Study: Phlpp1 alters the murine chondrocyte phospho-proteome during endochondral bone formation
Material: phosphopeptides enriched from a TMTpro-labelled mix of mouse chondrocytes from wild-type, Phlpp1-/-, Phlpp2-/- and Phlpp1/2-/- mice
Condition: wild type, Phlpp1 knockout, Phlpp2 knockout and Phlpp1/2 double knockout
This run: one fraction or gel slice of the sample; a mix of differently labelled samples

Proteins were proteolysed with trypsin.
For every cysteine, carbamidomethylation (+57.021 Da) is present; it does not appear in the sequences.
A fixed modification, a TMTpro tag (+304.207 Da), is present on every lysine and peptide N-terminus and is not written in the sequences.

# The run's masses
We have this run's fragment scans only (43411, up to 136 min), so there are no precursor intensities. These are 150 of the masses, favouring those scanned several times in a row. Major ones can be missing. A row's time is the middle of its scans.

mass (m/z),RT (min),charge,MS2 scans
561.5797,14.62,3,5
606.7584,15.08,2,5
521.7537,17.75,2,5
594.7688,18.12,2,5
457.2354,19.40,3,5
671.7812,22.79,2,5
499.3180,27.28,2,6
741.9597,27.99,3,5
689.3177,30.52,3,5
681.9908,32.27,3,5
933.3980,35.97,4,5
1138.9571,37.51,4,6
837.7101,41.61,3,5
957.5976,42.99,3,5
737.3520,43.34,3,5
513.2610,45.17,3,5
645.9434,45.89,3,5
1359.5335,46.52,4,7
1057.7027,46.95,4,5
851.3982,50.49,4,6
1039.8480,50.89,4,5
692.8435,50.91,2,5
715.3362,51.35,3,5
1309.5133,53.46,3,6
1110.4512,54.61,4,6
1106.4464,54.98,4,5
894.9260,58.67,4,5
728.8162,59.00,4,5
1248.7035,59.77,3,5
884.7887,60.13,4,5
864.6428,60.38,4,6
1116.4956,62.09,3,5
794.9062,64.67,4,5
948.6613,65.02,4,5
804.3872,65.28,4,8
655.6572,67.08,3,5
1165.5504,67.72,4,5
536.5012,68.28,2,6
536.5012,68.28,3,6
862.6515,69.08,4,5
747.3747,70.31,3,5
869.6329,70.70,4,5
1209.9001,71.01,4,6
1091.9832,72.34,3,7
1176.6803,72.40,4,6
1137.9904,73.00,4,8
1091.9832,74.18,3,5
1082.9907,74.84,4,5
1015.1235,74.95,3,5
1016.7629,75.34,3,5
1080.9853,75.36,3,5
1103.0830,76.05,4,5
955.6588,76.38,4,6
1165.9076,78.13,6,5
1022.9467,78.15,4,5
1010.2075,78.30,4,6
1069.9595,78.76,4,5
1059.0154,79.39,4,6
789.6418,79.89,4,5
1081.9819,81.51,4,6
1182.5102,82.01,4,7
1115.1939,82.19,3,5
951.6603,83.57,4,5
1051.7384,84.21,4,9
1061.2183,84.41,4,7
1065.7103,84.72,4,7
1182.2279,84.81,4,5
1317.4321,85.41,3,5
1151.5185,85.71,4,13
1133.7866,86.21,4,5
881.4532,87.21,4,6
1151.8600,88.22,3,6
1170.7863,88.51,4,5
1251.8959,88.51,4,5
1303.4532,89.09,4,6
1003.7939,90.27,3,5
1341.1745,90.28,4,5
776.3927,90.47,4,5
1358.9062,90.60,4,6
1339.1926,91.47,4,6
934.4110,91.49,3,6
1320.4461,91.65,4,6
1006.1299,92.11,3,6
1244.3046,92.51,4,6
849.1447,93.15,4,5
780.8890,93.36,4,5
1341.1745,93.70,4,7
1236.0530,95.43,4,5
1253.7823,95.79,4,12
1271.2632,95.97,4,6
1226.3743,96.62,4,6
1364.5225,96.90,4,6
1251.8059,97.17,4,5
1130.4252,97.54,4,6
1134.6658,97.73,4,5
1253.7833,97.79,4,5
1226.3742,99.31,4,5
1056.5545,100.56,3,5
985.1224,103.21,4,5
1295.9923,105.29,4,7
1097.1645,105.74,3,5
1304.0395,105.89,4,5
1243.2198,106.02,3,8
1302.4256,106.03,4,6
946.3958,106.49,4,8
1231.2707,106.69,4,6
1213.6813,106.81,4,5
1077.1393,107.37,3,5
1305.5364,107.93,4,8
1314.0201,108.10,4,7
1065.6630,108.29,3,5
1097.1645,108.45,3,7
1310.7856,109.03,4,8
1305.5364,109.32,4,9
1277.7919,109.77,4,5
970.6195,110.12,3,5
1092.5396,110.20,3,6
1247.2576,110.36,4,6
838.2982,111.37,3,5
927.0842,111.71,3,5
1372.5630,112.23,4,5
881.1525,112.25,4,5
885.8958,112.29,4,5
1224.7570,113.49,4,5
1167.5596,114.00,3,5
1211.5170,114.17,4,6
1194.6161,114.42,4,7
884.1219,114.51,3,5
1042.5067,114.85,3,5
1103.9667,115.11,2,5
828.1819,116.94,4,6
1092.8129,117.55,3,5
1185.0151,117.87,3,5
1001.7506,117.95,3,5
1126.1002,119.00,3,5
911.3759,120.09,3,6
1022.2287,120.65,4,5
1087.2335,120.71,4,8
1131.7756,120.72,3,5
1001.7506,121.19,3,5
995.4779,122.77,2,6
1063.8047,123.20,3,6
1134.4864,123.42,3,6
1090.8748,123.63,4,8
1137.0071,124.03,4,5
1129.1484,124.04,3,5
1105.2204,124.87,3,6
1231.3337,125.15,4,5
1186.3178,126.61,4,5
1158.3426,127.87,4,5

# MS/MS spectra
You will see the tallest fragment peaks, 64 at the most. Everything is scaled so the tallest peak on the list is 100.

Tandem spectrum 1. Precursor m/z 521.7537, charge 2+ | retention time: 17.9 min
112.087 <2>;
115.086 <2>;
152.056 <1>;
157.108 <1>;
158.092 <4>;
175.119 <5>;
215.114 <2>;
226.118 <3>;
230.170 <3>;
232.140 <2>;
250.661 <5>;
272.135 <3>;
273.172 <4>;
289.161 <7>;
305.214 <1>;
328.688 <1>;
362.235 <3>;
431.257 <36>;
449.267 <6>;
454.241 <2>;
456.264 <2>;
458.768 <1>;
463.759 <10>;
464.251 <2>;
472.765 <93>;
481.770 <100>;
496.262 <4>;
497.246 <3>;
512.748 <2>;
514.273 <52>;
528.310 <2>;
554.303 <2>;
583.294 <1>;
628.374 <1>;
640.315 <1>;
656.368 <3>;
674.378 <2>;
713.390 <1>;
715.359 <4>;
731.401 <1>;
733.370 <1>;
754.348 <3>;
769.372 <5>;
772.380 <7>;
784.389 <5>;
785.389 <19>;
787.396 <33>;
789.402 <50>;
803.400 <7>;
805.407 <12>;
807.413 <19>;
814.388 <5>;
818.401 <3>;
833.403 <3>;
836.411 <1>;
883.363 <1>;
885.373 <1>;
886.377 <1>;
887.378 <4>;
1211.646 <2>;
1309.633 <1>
Explained peaks:
y1 +R	175.119
y2 +G	232.140
y3 +G	289.161
y5 +PQ	514.273
b1 +G	362.235
b4 +S(+79.97)PQ	754.348
y1-H2O	157.108
y1-NH3	158.092
y2-NH3	215.114
y3-NH3	272.135
y5-NH3	497.246
y6-H3PO4	583.294
b2-H3PO4	431.257
b3-H3PO4	528.310
b4-H3PO4	656.368
b5-H3PO4	713.390
precursor-H3PO4^2	472.765
precursor-H2O^2	512.748
imm(R-NH3)	112.087
whole tag	305.214
Call: GS(+79.97)PQGGR - 0.99
Protein: F-actin-uncapping protein LRRC16A (Carmil1, Q6EDY6)

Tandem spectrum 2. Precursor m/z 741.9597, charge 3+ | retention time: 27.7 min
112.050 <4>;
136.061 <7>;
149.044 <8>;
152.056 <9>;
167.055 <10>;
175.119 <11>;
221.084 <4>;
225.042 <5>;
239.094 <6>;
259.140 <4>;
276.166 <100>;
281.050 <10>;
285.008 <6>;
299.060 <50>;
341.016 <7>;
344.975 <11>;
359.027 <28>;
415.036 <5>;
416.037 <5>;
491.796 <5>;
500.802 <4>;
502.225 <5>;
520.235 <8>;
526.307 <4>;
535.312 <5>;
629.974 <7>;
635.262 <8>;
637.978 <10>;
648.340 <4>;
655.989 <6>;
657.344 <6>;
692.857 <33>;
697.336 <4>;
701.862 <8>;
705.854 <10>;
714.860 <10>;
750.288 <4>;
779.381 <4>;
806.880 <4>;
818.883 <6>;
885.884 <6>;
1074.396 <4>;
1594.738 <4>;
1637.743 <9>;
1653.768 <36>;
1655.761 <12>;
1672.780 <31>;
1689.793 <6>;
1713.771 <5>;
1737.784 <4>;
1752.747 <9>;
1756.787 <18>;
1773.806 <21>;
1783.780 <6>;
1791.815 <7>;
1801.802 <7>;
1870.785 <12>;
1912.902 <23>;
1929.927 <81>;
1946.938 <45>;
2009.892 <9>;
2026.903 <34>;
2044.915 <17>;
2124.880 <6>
Explained peaks:
y1 +R	175.119
y2 +T	276.166
y4 +ED	520.235
y5 +D	635.262
y6 +D	750.288
y2-NH3	259.140
y4-H2O	502.225
Call: RAS(+79.97)VRGS(+79.97)S(+79.97)EDDEDTR - 0.45
Protein: LEM domain-containing protein 2 (Lemd2, Q6DVA0), if the peptide is right

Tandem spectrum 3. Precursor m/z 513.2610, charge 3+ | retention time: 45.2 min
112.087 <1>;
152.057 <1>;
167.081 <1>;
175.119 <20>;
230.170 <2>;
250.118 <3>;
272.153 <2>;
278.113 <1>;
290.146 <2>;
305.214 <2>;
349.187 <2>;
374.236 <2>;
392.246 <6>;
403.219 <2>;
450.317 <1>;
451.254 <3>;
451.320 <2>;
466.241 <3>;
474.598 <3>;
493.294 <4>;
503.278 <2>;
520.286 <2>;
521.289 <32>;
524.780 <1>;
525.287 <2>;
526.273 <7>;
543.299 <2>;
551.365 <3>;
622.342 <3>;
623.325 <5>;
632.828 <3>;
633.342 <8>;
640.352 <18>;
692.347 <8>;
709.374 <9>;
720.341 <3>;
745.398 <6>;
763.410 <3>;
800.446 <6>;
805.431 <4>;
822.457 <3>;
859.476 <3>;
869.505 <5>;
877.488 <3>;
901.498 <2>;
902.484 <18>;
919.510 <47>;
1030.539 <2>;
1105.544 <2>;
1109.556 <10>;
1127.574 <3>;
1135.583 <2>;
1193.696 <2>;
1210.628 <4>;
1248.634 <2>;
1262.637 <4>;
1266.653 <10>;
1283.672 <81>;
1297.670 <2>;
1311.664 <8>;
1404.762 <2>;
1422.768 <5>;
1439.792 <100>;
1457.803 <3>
Explained peaks:
y1 +R	175.119
y2 +D	290.146
y4 +PR	543.299
y4^2	272.153
y5 +P	640.352
b1 +S	392.246
b2 +E	521.289
b8	1248.634
y4-H2O	525.287
y4-NH3	526.273
y5-H2O	622.342
y5-NH3	623.325
y6-H3PO4	709.374
y7-H3PO4	822.457
y8-H3PO4	919.510
y9-H3PO4^2	524.780
b2-H2O	503.278
b5-H3PO4	800.446
b9-H3PO4^2	633.342
a2	493.294
internal PPRD	466.241
imm(R-NH3)	112.087
whole tag	305.214
Call: SEPIS(+79.97)PPRDR - 0.99
Protein: Myocyte-specific enhancer factor 2A (Mef2a, Q60929)

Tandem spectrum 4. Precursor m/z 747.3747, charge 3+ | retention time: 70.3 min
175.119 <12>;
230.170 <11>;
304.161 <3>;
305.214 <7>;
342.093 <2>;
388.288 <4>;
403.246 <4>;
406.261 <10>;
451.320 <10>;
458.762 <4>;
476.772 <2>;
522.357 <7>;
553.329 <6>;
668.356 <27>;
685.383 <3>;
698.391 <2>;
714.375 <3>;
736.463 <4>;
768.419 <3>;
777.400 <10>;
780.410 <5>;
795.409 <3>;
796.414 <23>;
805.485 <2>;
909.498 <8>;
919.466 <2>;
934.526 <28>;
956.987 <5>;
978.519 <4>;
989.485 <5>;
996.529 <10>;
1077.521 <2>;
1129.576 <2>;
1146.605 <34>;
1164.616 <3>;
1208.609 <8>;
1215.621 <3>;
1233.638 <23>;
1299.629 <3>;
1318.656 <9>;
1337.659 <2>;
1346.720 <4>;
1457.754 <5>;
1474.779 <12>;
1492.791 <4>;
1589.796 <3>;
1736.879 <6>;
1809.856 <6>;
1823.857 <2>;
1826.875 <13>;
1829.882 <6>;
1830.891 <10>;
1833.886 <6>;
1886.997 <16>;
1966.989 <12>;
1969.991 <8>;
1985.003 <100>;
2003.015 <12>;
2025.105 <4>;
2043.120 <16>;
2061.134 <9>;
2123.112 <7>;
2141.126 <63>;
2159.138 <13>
Explained peaks:
y1 +R	175.119
y2 +E	304.161
y3 +K	736.463
b1 +T	406.261
b2 +F	553.329
b3 +D	668.356
b4 +Q	796.414
b5 +L	909.498
b6 +S	996.529
b8 +PD	1208.609
b9 +E	1337.659
y4-H3PO4	805.485
y4-H3PO4^2	403.246
y5-H3PO4	934.526
y7-H3PO4	1146.605
y8-H3PO4	1233.638
y9-H3PO4	1346.720
y10-H3PO4	1474.779
y11-H3PO4	1589.796
y11-H3PO4^2	795.409
y12-H3PO4	1736.879
b6-H2O	978.519
a4	768.419
whole tag	305.214
Call: TFDQLSPDES(+79.97)KER - 0.99
Protein: Reticulocalbin-1 (Rcn1, Q05186)

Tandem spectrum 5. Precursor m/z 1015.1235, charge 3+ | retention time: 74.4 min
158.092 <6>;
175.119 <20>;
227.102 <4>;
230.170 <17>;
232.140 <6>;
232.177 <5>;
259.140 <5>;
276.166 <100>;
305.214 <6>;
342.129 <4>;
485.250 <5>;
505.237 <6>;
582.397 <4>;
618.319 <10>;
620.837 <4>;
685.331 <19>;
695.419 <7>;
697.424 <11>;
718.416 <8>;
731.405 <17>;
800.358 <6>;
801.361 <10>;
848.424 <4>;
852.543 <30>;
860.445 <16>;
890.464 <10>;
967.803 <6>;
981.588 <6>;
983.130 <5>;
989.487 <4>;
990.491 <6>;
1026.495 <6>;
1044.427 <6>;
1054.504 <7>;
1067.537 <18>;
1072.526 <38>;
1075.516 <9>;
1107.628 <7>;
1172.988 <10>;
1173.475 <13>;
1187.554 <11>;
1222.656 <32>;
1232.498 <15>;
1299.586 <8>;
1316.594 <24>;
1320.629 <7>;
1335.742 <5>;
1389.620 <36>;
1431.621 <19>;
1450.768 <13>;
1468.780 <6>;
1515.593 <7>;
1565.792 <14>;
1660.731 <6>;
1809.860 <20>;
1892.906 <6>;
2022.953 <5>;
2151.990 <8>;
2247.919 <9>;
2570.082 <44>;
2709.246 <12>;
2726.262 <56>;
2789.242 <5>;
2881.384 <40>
Explained peaks:
y1 +R	175.119
y2 +T	276.166
y4 +ND	505.237
y5 +L	618.319
y6 +L	731.405
y7 +E	860.445
y8 +E	989.487
b2 +KD	852.543
b3 +E	981.588
b6 +GS(+79.97)D	1320.629
y1-NH3	158.092
y2-NH3	259.140
y9-CH4SO	1072.526
y10-CH4SO	1187.554
y11-CH4SO	1316.594
y12-CH4SO	1431.621
b5-H3PO4	1107.628
b6-H3PO4	1222.656
b7-H3PO4	1335.742
b8-H3PO4	1450.768
b9-H3PO4	1565.792
b11-H3PO4	1809.860
whole tag	305.214
Call: KDEGS(+79.97)DIDDEDM(+15.99)EELLNDTR - 0.99
Protein: ATP-dependent RNA helicase DDX55 (Ddx55, Q6ZPL9)

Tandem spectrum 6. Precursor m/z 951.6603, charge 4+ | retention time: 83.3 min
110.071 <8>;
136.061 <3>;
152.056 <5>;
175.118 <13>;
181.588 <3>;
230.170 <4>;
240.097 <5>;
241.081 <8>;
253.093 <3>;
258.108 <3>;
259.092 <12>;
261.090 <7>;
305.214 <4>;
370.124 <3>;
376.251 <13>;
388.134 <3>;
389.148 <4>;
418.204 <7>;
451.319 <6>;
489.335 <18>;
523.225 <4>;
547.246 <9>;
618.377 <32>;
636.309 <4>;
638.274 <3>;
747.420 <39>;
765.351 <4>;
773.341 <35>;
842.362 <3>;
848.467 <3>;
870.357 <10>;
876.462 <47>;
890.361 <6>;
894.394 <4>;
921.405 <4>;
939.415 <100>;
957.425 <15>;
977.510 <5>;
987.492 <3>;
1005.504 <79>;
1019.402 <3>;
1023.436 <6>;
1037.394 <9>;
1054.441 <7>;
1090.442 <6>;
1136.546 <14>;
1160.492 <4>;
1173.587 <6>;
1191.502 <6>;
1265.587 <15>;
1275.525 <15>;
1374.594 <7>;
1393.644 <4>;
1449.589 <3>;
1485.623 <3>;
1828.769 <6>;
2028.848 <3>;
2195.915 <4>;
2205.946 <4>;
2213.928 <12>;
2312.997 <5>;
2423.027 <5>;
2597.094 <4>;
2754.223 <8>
Explained peaks:
y1 +R	175.118
y3 +QD	418.204
y4 +E	547.246
y6 +PE	773.341
y8 +PS(+79.97)	1037.394
b1 +A	376.251
b2 +L	489.335
b3 +E	618.377
b4 +E	747.420
b5 +E	876.462
b6 +E	1005.504
b7 +M	1136.546
b8 +E	1265.587
b9 +Q	1393.644
y7-H3PO4	842.362
y8-H3PO4	939.415
y9-H3PO4	1054.441
y10-H3PO4	1191.502
y12-H3PO4	1449.589
y15-H3PO4	1828.769
y17-H3PO4	2028.848
y19-H3PO4	2213.928
y20-H3PO4	2312.997
b6-H2O	987.492
a5	848.467
a6	977.510
internal EQ-H2O	240.097
internal EE-H2O	241.081
internal HD	253.093
internal EQ	258.108
internal EE	259.092
internal EM	261.090
internal EEE-H2O	370.124
internal EEE	388.134
internal MEQ	389.148
imm(H)	110.071
whole tag	305.214
Call: ALEEEEMEQVGQAEHLEEEHDPS(+79.97)PEEQDR - 0.99
Protein: Golgi integral membrane protein 4 (Golim4, Q8BXA1)

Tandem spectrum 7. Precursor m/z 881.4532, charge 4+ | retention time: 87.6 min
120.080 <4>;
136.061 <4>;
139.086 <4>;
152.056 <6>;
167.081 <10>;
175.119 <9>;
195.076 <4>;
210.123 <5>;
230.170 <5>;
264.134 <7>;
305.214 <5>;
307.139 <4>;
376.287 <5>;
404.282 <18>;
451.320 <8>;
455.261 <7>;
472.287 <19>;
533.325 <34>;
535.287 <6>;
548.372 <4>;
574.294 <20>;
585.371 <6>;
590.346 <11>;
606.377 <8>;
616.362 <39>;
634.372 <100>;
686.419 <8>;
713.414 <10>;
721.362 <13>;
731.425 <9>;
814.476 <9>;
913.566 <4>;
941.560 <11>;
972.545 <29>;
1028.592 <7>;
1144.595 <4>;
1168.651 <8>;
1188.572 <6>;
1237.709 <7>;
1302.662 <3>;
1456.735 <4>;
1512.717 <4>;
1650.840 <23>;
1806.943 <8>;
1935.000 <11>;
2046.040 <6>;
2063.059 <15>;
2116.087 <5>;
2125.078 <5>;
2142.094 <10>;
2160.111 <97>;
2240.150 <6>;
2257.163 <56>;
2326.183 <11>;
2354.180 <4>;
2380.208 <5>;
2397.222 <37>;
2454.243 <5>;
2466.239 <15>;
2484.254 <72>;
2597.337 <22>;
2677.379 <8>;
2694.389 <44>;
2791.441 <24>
Explained peaks:
y1 +R	175.119
y4 +PSL	472.287
y5 +L	585.371
y6 +T	686.419
y7 +Q	814.476
y9 +SA	972.545
y11 +GD	1144.595
y13 +GT	1302.662
y15 +GP	1456.735
y17 +PP	1650.840
y18 +R	1806.943
y19 +Q	1935.000
y20 +Q	2063.059
y21 +P	2160.111
y22 +P	2257.163
b1 +V	404.282
b2 +E	533.325
b3 +T	634.372
b4 +P	731.425
b6 +PL	941.560
b7 +S	1028.592
y4-NH3	455.261
y10-H2O^2	535.287
y20-NH3	2046.040
y21-H2O	2142.094
y22-NH3	2240.150
y23-H3PO4	2326.183
y24-H3PO4	2397.222
y25-H3PO4	2484.254
y26-H3PO4	2597.337
y27-H3PO4	2694.389
y28-H3PO4	2791.441
b3-H2O	616.362
b4-H2O	713.414
b9-H3PO4	1168.651
a1	376.287
a3	606.377
a6	913.566
whole tag	305.214
Call: VETPPLSAS(+79.97)PPQQRPPGPGTGDSAQTLPSLR - 0.98
Protein: TSC22 domain family protein 4 (Tsc22d4, Q9EQN3)

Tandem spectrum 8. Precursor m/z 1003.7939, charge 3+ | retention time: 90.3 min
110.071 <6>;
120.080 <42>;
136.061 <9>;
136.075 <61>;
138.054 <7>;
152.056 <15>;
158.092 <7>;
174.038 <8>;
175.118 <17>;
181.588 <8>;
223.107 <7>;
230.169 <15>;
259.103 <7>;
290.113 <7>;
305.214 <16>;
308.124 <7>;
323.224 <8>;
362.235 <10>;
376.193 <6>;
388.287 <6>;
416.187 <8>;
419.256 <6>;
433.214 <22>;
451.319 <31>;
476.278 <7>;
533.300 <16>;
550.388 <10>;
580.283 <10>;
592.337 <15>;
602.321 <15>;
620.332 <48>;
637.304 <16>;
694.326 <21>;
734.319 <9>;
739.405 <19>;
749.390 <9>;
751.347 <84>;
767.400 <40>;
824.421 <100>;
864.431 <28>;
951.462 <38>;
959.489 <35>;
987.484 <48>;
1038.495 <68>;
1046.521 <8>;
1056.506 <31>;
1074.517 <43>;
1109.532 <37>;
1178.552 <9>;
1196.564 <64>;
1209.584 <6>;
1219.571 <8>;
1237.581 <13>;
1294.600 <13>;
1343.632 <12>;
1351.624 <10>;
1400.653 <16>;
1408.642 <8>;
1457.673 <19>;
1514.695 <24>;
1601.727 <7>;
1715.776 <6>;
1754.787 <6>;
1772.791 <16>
Explained peaks:
y1 +R	175.118
y4 +GGS	376.193
y5 +G	433.214
y6 +F	580.283
y7 +G	637.304
y8 +G	694.326
y9 +G	751.347
y10 +L	864.431
y11 +S	951.462
y12 +S	1038.495
y13 +A	1109.532
y14 +S	1196.564
y15 +F	1343.632
y16 +G	1400.653
y17 +G	1457.673
y18 +G	1514.695
y19 +S	1601.727
y21 +GG	1715.776
y22 +G	1772.791
b1 +G	362.235
b2 +G	419.256
b3 +G	476.278
b4 +G	533.300
b5 +S	620.332
b6 +F	767.400
b7 +G	824.421
b8 +Y	987.484
b9 +S	1074.517
b10 +Y	1237.581
b11 +G	1294.600
b12 +G	1351.624
b13 +G	1408.642
y1-NH3	158.092
y5-NH3	416.187
y9-NH3	734.319
y14-H2O	1178.552
y22-H2O	1754.787
b5-H2O	602.321
b6-H2O	749.390
b9-H2O	1056.506
b10-H2O	1219.571
a5	592.337
a6	739.405
a8	959.489
a9	1046.521
a10	1209.584
internal GGGS	259.103
internal GYS-H2O	290.113
internal GYS	308.124
imm(F)	120.080
imm(Y)	136.075
whole tag	305.214
Call: GGGGSFGYSYGGGSGGGFSASSLGGGFGGGSR - 0.99
Protein: Keratin, type I cytoskeletal 9 (KRT9, P35527, Homo sapiens) (or a close relative), a common contaminant

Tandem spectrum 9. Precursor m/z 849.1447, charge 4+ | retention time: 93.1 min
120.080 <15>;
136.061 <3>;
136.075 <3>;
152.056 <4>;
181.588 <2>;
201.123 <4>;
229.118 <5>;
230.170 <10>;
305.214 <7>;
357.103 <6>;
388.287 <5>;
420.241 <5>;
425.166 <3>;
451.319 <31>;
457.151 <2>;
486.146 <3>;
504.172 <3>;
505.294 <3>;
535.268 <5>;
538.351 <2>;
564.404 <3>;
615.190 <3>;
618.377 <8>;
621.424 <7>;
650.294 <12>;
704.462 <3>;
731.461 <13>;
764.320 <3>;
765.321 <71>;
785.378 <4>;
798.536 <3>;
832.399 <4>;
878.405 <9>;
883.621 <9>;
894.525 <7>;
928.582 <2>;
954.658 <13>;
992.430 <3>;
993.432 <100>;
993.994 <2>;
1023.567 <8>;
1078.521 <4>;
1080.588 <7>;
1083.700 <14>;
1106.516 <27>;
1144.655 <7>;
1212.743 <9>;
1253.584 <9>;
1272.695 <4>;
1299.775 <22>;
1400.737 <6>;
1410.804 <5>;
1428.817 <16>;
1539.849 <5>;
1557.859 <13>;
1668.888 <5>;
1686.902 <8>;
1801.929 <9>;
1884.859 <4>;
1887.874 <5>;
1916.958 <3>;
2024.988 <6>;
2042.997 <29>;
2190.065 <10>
Explained peaks:
y1 +K	451.319
y2 +K	883.621
y3 +A	954.658
y4 +E	1083.700
y5 +E	1212.743
y6 +S	1299.775
y7 +E	1428.817
y8 +E	1557.859
y9 +E	1686.902
y10 +D	1801.929
y11 +D	1916.958
b1 +D	420.241
b2 +D	535.268
b3 +D	650.294
b4 +D	765.321
b5 +I	878.405
b6 +D	993.432
b7 +L	1106.516
b8 +F	1253.584
y7-H2O	1410.804
y8-H2O	1539.849
y9-H2O	1668.888
y13-H3PO4	2042.997
y14-H3PO4	2190.065
a7	1078.521
internal DI-CO	201.123
internal DI	229.118
imm(F)	120.080
whole tag	305.214
Call: DDDDIDLFGS(+79.97)DDEEESEEAKK - 0.99
Protein: Elongation factor 1-beta (Eef1b, O70251)

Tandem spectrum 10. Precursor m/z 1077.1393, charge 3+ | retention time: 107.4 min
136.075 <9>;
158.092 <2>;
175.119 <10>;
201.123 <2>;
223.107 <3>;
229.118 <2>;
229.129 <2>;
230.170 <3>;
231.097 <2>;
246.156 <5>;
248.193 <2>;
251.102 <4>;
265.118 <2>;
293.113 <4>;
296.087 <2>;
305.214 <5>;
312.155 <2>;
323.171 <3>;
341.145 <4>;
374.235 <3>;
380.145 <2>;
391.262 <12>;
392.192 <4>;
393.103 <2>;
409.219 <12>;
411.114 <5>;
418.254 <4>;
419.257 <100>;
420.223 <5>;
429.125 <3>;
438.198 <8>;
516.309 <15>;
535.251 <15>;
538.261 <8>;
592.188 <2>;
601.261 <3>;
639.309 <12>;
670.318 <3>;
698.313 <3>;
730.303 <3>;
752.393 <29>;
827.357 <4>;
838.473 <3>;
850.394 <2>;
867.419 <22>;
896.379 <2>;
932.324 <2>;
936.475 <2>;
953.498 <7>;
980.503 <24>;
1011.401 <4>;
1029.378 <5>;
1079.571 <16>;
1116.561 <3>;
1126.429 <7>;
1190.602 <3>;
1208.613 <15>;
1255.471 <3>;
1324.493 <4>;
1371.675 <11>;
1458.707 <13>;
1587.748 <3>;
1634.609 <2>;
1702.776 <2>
Explained peaks:
y1 +R	175.119
y2 +A	246.156
y3 +Y	409.219
y4 +E	538.261
y5 +T	639.309
y6 +L	752.393
y7 +D	867.419
y8 +L	980.503
y9 +V	1079.571
y10 +E	1208.613
y11 +Y	1371.675
y12 +S	1458.707
y13 +E	1587.748
y14 +D	1702.776
b1 +N	419.257
b2 +P	516.309
b5 +PPQ	838.473
b6 +D	953.498
b7 +Y	1116.561
y1-NH3	158.092
y2-NH3	229.129
y3-NH3	392.192
y7-NH3	850.394
y10-H2O	1190.602
b6-NH3	936.475
a1	391.262
internal EV-CO	201.123
internal SY-CO	223.107
internal EV	229.118
internal TE	231.097
internal SY	251.102
internal YE-CO	265.118
internal YE	293.113
internal PPQ	323.171
internal PQD	341.145
internal ESY	380.145
internal PPPQ	420.223
internal PPQD	438.198
internal PPPQD	535.251
internal PPQDY	601.261
internal PPPQDY	698.313
internal PPQDYE	730.303
imm(Y)	136.075
whole tag	305.214
Call: NPPPQDYES(+79.97)DDESYEVLDLTEYAR - 0.95
Protein: FUN14 domain-containing protein 1 (Fundc1, Q9DB70)

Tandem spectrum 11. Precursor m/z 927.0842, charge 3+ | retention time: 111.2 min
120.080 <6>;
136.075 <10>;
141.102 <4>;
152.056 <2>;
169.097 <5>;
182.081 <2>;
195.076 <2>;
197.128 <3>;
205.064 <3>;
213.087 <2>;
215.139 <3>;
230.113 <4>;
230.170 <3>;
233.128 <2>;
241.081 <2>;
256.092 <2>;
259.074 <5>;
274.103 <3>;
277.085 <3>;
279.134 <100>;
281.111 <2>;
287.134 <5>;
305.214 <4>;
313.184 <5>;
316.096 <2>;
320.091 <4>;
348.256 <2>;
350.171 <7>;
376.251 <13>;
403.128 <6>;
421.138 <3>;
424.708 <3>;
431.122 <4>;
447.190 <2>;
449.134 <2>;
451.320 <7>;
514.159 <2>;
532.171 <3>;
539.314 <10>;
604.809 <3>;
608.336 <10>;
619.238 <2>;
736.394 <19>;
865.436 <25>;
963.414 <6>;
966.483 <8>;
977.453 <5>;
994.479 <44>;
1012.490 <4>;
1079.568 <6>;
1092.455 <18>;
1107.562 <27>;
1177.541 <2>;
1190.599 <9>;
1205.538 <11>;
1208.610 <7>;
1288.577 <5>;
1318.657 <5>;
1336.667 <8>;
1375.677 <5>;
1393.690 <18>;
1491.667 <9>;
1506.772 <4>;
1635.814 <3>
Explained peaks:
y1 +Y	182.081
y2 +P	279.134
y3 +A	350.171
y11	1288.577
b1 +A	376.251
b2 +Y	539.314
b5 +S(+79.97)QE	963.414
b6 +E	1092.455
b7 +I	1205.538
b10 +TQG	1491.667
b3-H3PO4	608.336
b4-H3PO4	736.394
b5-H3PO4	865.436
b6-H3PO4	994.479
b7-H3PO4	1107.562
b8-H3PO4	1208.610
b9-H3PO4	1336.667
b10-H3PO4	1393.690
b11-H3PO4	1506.772
b12-H3PO4	1635.814
a1	348.256
a7	1177.541
internal AP-CO	141.102
internal AP	169.097
internal IT-H2O	197.128
internal M(+15.99)G	205.064
internal IT	215.139
internal TQ	230.113
internal GDT-H2O	256.092
internal EM(+15.99)-H2O	259.074
internal GDT	274.103
internal EM(+15.99)	277.085
internal TQG	287.134
internal M(+15.99)GD	320.091
internal M(+15.99)GDT	421.138
internal GLEM(+15.99)	447.190
internal EM(+15.99)GD	449.134
imm(Y)	136.075
whole tag	305.214
Call: AYS(+79.97)QEEITQGLEM(+15.99)GDTLYAPY - 0.99
Protein: Retinoic acid-induced protein 3 (Gprc5a, Q8BHL4)

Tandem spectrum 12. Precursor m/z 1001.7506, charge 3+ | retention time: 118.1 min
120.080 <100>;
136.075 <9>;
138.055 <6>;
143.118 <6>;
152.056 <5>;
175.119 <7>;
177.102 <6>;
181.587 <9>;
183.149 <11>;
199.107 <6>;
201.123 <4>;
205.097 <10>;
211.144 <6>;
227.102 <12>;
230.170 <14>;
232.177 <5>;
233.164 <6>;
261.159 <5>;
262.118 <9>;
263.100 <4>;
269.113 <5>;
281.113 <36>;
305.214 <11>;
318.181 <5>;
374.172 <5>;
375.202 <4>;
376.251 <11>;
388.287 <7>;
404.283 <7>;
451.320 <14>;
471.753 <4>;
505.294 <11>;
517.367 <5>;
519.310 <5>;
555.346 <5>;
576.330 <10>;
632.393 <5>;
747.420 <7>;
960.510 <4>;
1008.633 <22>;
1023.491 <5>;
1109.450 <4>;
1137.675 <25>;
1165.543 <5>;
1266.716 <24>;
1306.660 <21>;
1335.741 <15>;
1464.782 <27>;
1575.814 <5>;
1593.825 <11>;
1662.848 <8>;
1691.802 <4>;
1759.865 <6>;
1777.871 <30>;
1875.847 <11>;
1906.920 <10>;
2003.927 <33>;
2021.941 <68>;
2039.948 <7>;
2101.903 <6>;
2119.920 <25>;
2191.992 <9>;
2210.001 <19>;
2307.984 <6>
Explained peaks:
y2 +FD	281.113
b1 +A	376.251
b2 +E	505.294
b3 +A	576.330
b4 +K	1008.633
b5 +E	1137.675
b6 +E	1266.716
b9 +S(+79.97)EE	1691.802
b13^2	1109.450
y2-H2O	263.100
b7-H3PO4	1335.741
b8-H3PO4	1464.782
b9-H3PO4	1593.825
b11-H3PO4	1875.847
b13-H3PO4	2119.920
b15-H3PO4	2307.984
internal GF-CO	177.102
internal GF	205.097
internal LF-CO	233.164
internal LF	261.159
internal GFG	262.118
internal FGL	318.181
internal GFGL	375.202
imm(F)	120.080
whole tag	305.214
Call: AEAKEES(+79.97)EES(+79.97)DEDMGFGLFD - 0.99
Protein: Large ribosomal subunit protein uL10 (Rplp0, P14869)

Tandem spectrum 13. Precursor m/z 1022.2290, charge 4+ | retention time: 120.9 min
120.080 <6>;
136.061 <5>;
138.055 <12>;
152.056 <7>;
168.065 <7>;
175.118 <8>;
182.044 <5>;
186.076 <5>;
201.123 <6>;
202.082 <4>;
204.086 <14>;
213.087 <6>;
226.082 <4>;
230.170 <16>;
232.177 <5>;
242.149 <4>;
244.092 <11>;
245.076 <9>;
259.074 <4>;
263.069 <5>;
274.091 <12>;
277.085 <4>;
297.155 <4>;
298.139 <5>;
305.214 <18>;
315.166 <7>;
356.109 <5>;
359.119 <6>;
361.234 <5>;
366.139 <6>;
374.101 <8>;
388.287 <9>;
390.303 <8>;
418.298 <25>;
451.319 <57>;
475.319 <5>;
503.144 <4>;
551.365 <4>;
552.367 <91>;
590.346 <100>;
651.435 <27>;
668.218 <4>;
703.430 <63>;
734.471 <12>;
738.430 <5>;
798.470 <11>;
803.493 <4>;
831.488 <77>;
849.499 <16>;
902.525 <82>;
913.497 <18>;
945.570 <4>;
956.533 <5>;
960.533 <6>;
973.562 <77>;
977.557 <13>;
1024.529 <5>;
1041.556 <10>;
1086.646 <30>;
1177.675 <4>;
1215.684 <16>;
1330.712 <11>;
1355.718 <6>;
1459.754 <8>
Explained peaks:
y1 +K	451.319
y2 +T	552.367
y3 +V	651.435
y4 +M(+15.99)	798.470
y5 +D	913.497
y6 +Q	1041.556
y9 +NSL	1355.718
b1 +I	418.298
b2 +G	475.319
b3 +D	590.346
b4 +L	703.430
b5 +Q	831.488
b6 +A	902.525
b7 +A	973.562
b8 +I	1086.646
b9 +E	1215.684
b10 +D	1330.712
b11 +E	1459.754
y4-CH4SO	734.471
y5-CH4SO	849.499
y6-CH4SO	977.557
y6-NH3	1024.529
y8-CH4SO	1177.675
b7-NH3	956.533
a1	390.303
a5	803.493
a7	945.570
internal SL	201.123
internal NS	202.082
internal EN-H2O	226.082
internal LQ	242.149
internal EN	244.092
internal ED	245.076
internal EM(+15.99)-H2O	259.074
internal DM(+15.99)	263.069
internal EM(+15.99)	277.085
internal INS-H2O	297.155
internal INS	315.166
internal DEN	359.119
whole tag	305.214
Call: IGDLQAAIEDEM(+15.99)ES(+79.97)DENEDLINSLQDM(+15.99)VTK - 0.85; or IGDLQAAIEDEM(+15.99)ESDENEDLINS(+79.97)LQDM(+15.99)VTK - 0.10
The fragments leave the site open.
Protein: Unconventional myosin-XVIIIa (Myo18a, Q9JMH9)

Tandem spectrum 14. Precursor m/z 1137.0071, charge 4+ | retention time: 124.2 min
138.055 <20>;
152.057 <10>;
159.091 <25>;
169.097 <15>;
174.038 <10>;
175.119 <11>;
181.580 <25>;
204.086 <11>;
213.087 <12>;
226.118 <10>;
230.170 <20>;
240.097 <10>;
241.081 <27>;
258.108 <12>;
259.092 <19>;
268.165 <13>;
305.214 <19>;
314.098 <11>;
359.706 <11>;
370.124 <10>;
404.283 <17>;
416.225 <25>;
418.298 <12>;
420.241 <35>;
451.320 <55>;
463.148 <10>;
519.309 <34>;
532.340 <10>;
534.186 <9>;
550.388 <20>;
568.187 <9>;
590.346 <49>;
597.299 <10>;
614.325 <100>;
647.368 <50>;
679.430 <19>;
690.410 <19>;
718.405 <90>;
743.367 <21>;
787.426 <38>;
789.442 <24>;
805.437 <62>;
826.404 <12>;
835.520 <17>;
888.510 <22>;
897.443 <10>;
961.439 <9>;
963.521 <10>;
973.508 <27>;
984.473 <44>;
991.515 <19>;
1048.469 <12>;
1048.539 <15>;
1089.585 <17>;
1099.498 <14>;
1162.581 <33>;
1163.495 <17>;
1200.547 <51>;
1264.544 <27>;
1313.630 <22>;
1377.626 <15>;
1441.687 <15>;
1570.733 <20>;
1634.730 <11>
Explained peaks:
y1 +R	175.119
y4 +GPS	416.225
y6 +PT	614.325
y7 +E	743.367
y9 +AM(+15.99)	961.439
y10 +S	1048.469
y11 +D	1163.495
y12 +T	1264.544
y13 +L	1377.626
y15 +EQ	1634.730
b1 +D	420.241
b2 +V	519.309
b3 +A	590.346
b4 +G	647.368
b5 +A	718.405
b6 +S	805.437
b7 +W	991.515
b8 +G	1048.539
b9 +N	1162.581
y6-NH3	597.299
y8-CH4SO	826.404
y9-CH4SO	897.443
y10-CH4SO	984.473
y11-CH4SO	1099.498
y12-CH4SO	1200.547
y13-CH4SO	1313.630
y14-CH4SO	1441.687
y15-CH4SO	1570.733
b6-H2O	787.426
b7-H2O	973.508
a5	690.410
a7	963.521
internal PA	169.097
internal GPA	226.118
internal EQ-H2O	240.097
internal EE-H2O	241.081
internal EQ	258.108
internal EE	259.092
internal PAV	268.165
imm(W)	159.091
whole tag	305.214
Call: DVAGASWGNVS(+79.97)GEEEEEEDGPAVLVEQLTDSAM(+15.99)EPTGPSR - 0.90
Protein: Guanine nucleotide-binding protein-like 1 (Gnl1, P36916)

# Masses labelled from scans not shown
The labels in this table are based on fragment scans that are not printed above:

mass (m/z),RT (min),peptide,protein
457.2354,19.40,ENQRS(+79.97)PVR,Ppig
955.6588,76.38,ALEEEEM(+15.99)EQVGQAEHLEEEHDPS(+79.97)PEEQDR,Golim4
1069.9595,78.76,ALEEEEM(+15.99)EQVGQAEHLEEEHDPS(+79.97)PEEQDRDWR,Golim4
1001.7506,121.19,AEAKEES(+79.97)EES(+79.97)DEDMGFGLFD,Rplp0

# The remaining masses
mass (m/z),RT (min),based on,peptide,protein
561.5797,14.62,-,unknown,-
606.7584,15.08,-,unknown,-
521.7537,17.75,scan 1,GS(+79.97)PQGGR,Carmil1
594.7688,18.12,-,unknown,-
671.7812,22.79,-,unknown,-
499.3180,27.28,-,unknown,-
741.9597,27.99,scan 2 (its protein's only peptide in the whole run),RAS(+79.97)VRGS(+79.97)S(+79.97)EDDEDTR (only a guess),"Lemd2, if the peptide is right (rests on one peptide)"
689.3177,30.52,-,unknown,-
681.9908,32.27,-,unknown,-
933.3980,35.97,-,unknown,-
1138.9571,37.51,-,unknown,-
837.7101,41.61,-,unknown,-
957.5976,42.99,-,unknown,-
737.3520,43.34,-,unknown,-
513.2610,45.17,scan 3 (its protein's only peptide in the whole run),SEPIS(+79.97)PPRDR,Mef2a (rests on one peptide)
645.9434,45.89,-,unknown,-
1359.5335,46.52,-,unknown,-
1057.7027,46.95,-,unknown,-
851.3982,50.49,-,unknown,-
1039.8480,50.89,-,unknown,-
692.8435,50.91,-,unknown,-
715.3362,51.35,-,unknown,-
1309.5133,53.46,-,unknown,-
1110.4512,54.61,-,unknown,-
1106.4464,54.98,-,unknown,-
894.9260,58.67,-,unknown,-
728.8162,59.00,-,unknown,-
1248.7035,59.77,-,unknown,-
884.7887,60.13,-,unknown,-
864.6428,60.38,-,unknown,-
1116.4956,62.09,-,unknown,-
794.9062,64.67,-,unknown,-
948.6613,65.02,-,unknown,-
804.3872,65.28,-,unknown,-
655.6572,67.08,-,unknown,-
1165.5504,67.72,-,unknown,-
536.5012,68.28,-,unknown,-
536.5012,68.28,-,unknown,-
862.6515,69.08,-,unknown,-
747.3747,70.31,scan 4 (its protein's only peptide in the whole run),TFDQLSPDES(+79.97)KER,Rcn1 (rests on one peptide)
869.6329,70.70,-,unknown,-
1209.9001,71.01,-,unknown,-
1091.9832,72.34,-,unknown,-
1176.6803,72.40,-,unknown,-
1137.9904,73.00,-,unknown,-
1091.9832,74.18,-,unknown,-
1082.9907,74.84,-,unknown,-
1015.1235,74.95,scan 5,KDEGS(+79.97)DIDDEDM(+15.99)EELLNDTR,Ddx55
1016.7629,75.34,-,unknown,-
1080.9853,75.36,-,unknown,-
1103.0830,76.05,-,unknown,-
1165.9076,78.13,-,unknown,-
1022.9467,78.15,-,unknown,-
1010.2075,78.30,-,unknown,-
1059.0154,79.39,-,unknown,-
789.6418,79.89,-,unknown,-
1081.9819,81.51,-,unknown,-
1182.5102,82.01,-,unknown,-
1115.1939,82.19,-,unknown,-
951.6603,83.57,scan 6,ALEEEEMEQVGQAEHLEEEHDPS(+79.97)PEEQDR,Golim4
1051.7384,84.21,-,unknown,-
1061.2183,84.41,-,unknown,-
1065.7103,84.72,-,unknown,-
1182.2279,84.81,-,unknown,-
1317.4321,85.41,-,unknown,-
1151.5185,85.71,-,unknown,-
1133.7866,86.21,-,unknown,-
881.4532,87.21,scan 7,VETPPLSAS(+79.97)PPQQRPPGPGTGDSAQTLPSLR,Tsc22d4
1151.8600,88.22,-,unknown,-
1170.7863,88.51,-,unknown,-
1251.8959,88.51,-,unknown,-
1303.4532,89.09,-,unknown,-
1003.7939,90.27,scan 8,GGGGSFGYSYGGGSGGGFSASSLGGGFGGGSR,"KRT9 of Homo sapiens (or a close relative), a contaminant"
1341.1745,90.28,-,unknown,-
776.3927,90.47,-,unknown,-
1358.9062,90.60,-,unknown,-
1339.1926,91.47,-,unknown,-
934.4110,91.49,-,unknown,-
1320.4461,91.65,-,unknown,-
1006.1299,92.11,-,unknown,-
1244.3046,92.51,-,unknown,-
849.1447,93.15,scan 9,DDDDIDLFGS(+79.97)DDEEESEEAKK,Eef1b
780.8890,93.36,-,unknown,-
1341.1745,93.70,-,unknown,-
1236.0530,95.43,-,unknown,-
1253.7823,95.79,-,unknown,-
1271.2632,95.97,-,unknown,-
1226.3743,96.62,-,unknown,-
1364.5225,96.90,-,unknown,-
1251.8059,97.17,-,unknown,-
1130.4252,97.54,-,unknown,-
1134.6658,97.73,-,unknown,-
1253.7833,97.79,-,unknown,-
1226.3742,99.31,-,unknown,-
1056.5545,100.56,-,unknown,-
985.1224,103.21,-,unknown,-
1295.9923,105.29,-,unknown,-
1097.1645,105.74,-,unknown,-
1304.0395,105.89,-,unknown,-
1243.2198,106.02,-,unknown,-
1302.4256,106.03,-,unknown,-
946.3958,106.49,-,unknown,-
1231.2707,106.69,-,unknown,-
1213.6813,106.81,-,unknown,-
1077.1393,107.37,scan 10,NPPPQDYES(+79.97)DDESYEVLDLTEYAR,Fundc1
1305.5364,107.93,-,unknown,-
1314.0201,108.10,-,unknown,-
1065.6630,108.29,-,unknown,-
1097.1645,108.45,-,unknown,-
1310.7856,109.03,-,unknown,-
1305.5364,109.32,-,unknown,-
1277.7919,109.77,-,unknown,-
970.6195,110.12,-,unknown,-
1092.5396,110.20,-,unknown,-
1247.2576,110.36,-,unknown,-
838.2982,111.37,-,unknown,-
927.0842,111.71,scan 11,AYS(+79.97)QEEITQGLEM(+15.99)GDTLYAPY,Gprc5a
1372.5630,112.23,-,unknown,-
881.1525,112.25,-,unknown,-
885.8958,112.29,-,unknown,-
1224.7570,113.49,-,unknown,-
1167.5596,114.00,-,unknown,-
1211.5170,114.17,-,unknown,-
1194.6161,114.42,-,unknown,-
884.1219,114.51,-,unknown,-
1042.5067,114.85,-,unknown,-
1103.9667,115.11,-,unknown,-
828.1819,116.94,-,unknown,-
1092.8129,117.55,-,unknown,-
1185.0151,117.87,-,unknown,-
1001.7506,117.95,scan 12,AEAKEES(+79.97)EES(+79.97)DEDMGFGLFD,Rplp0
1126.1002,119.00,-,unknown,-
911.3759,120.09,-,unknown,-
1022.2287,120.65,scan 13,IGDLQAAIEDEM(+15.99)ES(+79.97)DENEDLINSLQDM(+15.99)VTK (site uncertain),Myo18a
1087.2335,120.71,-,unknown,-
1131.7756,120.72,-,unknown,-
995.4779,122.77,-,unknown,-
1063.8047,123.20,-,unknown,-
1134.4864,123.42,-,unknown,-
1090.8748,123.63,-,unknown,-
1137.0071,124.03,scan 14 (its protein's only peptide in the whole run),DVAGASWGNVS(+79.97)GEEEEEEDGPAVLVEQLTDSAM(+15.99)EPTGPSR,Gnl1 (rests on one peptide)
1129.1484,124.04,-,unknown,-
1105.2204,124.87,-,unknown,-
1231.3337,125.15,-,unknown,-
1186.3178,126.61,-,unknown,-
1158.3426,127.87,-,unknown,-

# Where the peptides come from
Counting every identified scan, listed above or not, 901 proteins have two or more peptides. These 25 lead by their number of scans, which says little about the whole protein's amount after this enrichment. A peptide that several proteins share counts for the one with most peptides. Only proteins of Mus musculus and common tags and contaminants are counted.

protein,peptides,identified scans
"Serine/arginine repetitive matrix protein 2 (Srrm2, Q8BTI8)",55,128
"AHNAK nucleoprotein (Ahnak, E9Q616)",39,107
"Serine/arginine repetitive matrix protein 1 (Srrm1, Q52KI8)",20,84
"Prelamin-A/C (Lmna, P48678)",14,44
"Bcl-2-associated transcription factor 1 (Bclaf1, Q8K019)",11,35
"Myosin-9 (Myh9, Q8VDD5)",13,34
"Plectin (Plec, Q9QXS1)",25,33
"Large ribosomal subunit protein P2 (Rplp2, P99027)",3,33
"Actin, cytoplasmic 2 (Actg1, P63260) (or a close relative)",9,31
"182 kDa tankyrase-1-binding protein (Tnks1bp1, P58871)",13,30
"Nucleophosmin (Npm1, Q61937)",11,30
"Apoptotic chromatin condensation inducer in the nucleus (Acin1, Q9JIX8)",17,29
"Collagen alpha-1(II) chain (Col2a1, P28481)",14,28
"Elongation factor 1-beta (Eef1b, O70251)",7,27
"Eukaryotic translation initiation factor 3 subunit B (Eif3b, Q8JZQ9)",5,27
"1-phosphatidylinositol 4,5-bisphosphate phosphodiesterase delta-1 (Plcd1, Q8R3B1)",5,27
"Large ribosomal subunit protein uL10 (Rplp0, P14869)",3,26
"Talin-1 (Tln1, P26039)",15,24
"Eukaryotic translation initiation factor 4B (Eif4b, Q8BGD9)",10,24
"Eukaryotic translation initiation factor 5B (Eif5b, Q05D44)",7,23
"Heterogeneous nuclear ribonucleoproteins C1/C2 (Hnrnpc, Q9Z204)",6,23
"DNA topoisomerase 2-beta (Top2b, Q64511)",4,23
"Ribosome-binding protein 1 (Rrbp1, Q99PL5)",14,22
"DNA replication licensing factor MCM2 (Mcm2, P97310)",8,22
"E3 ubiquitin-protein ligase NEDD4 (Nedd4, P46935)",5,22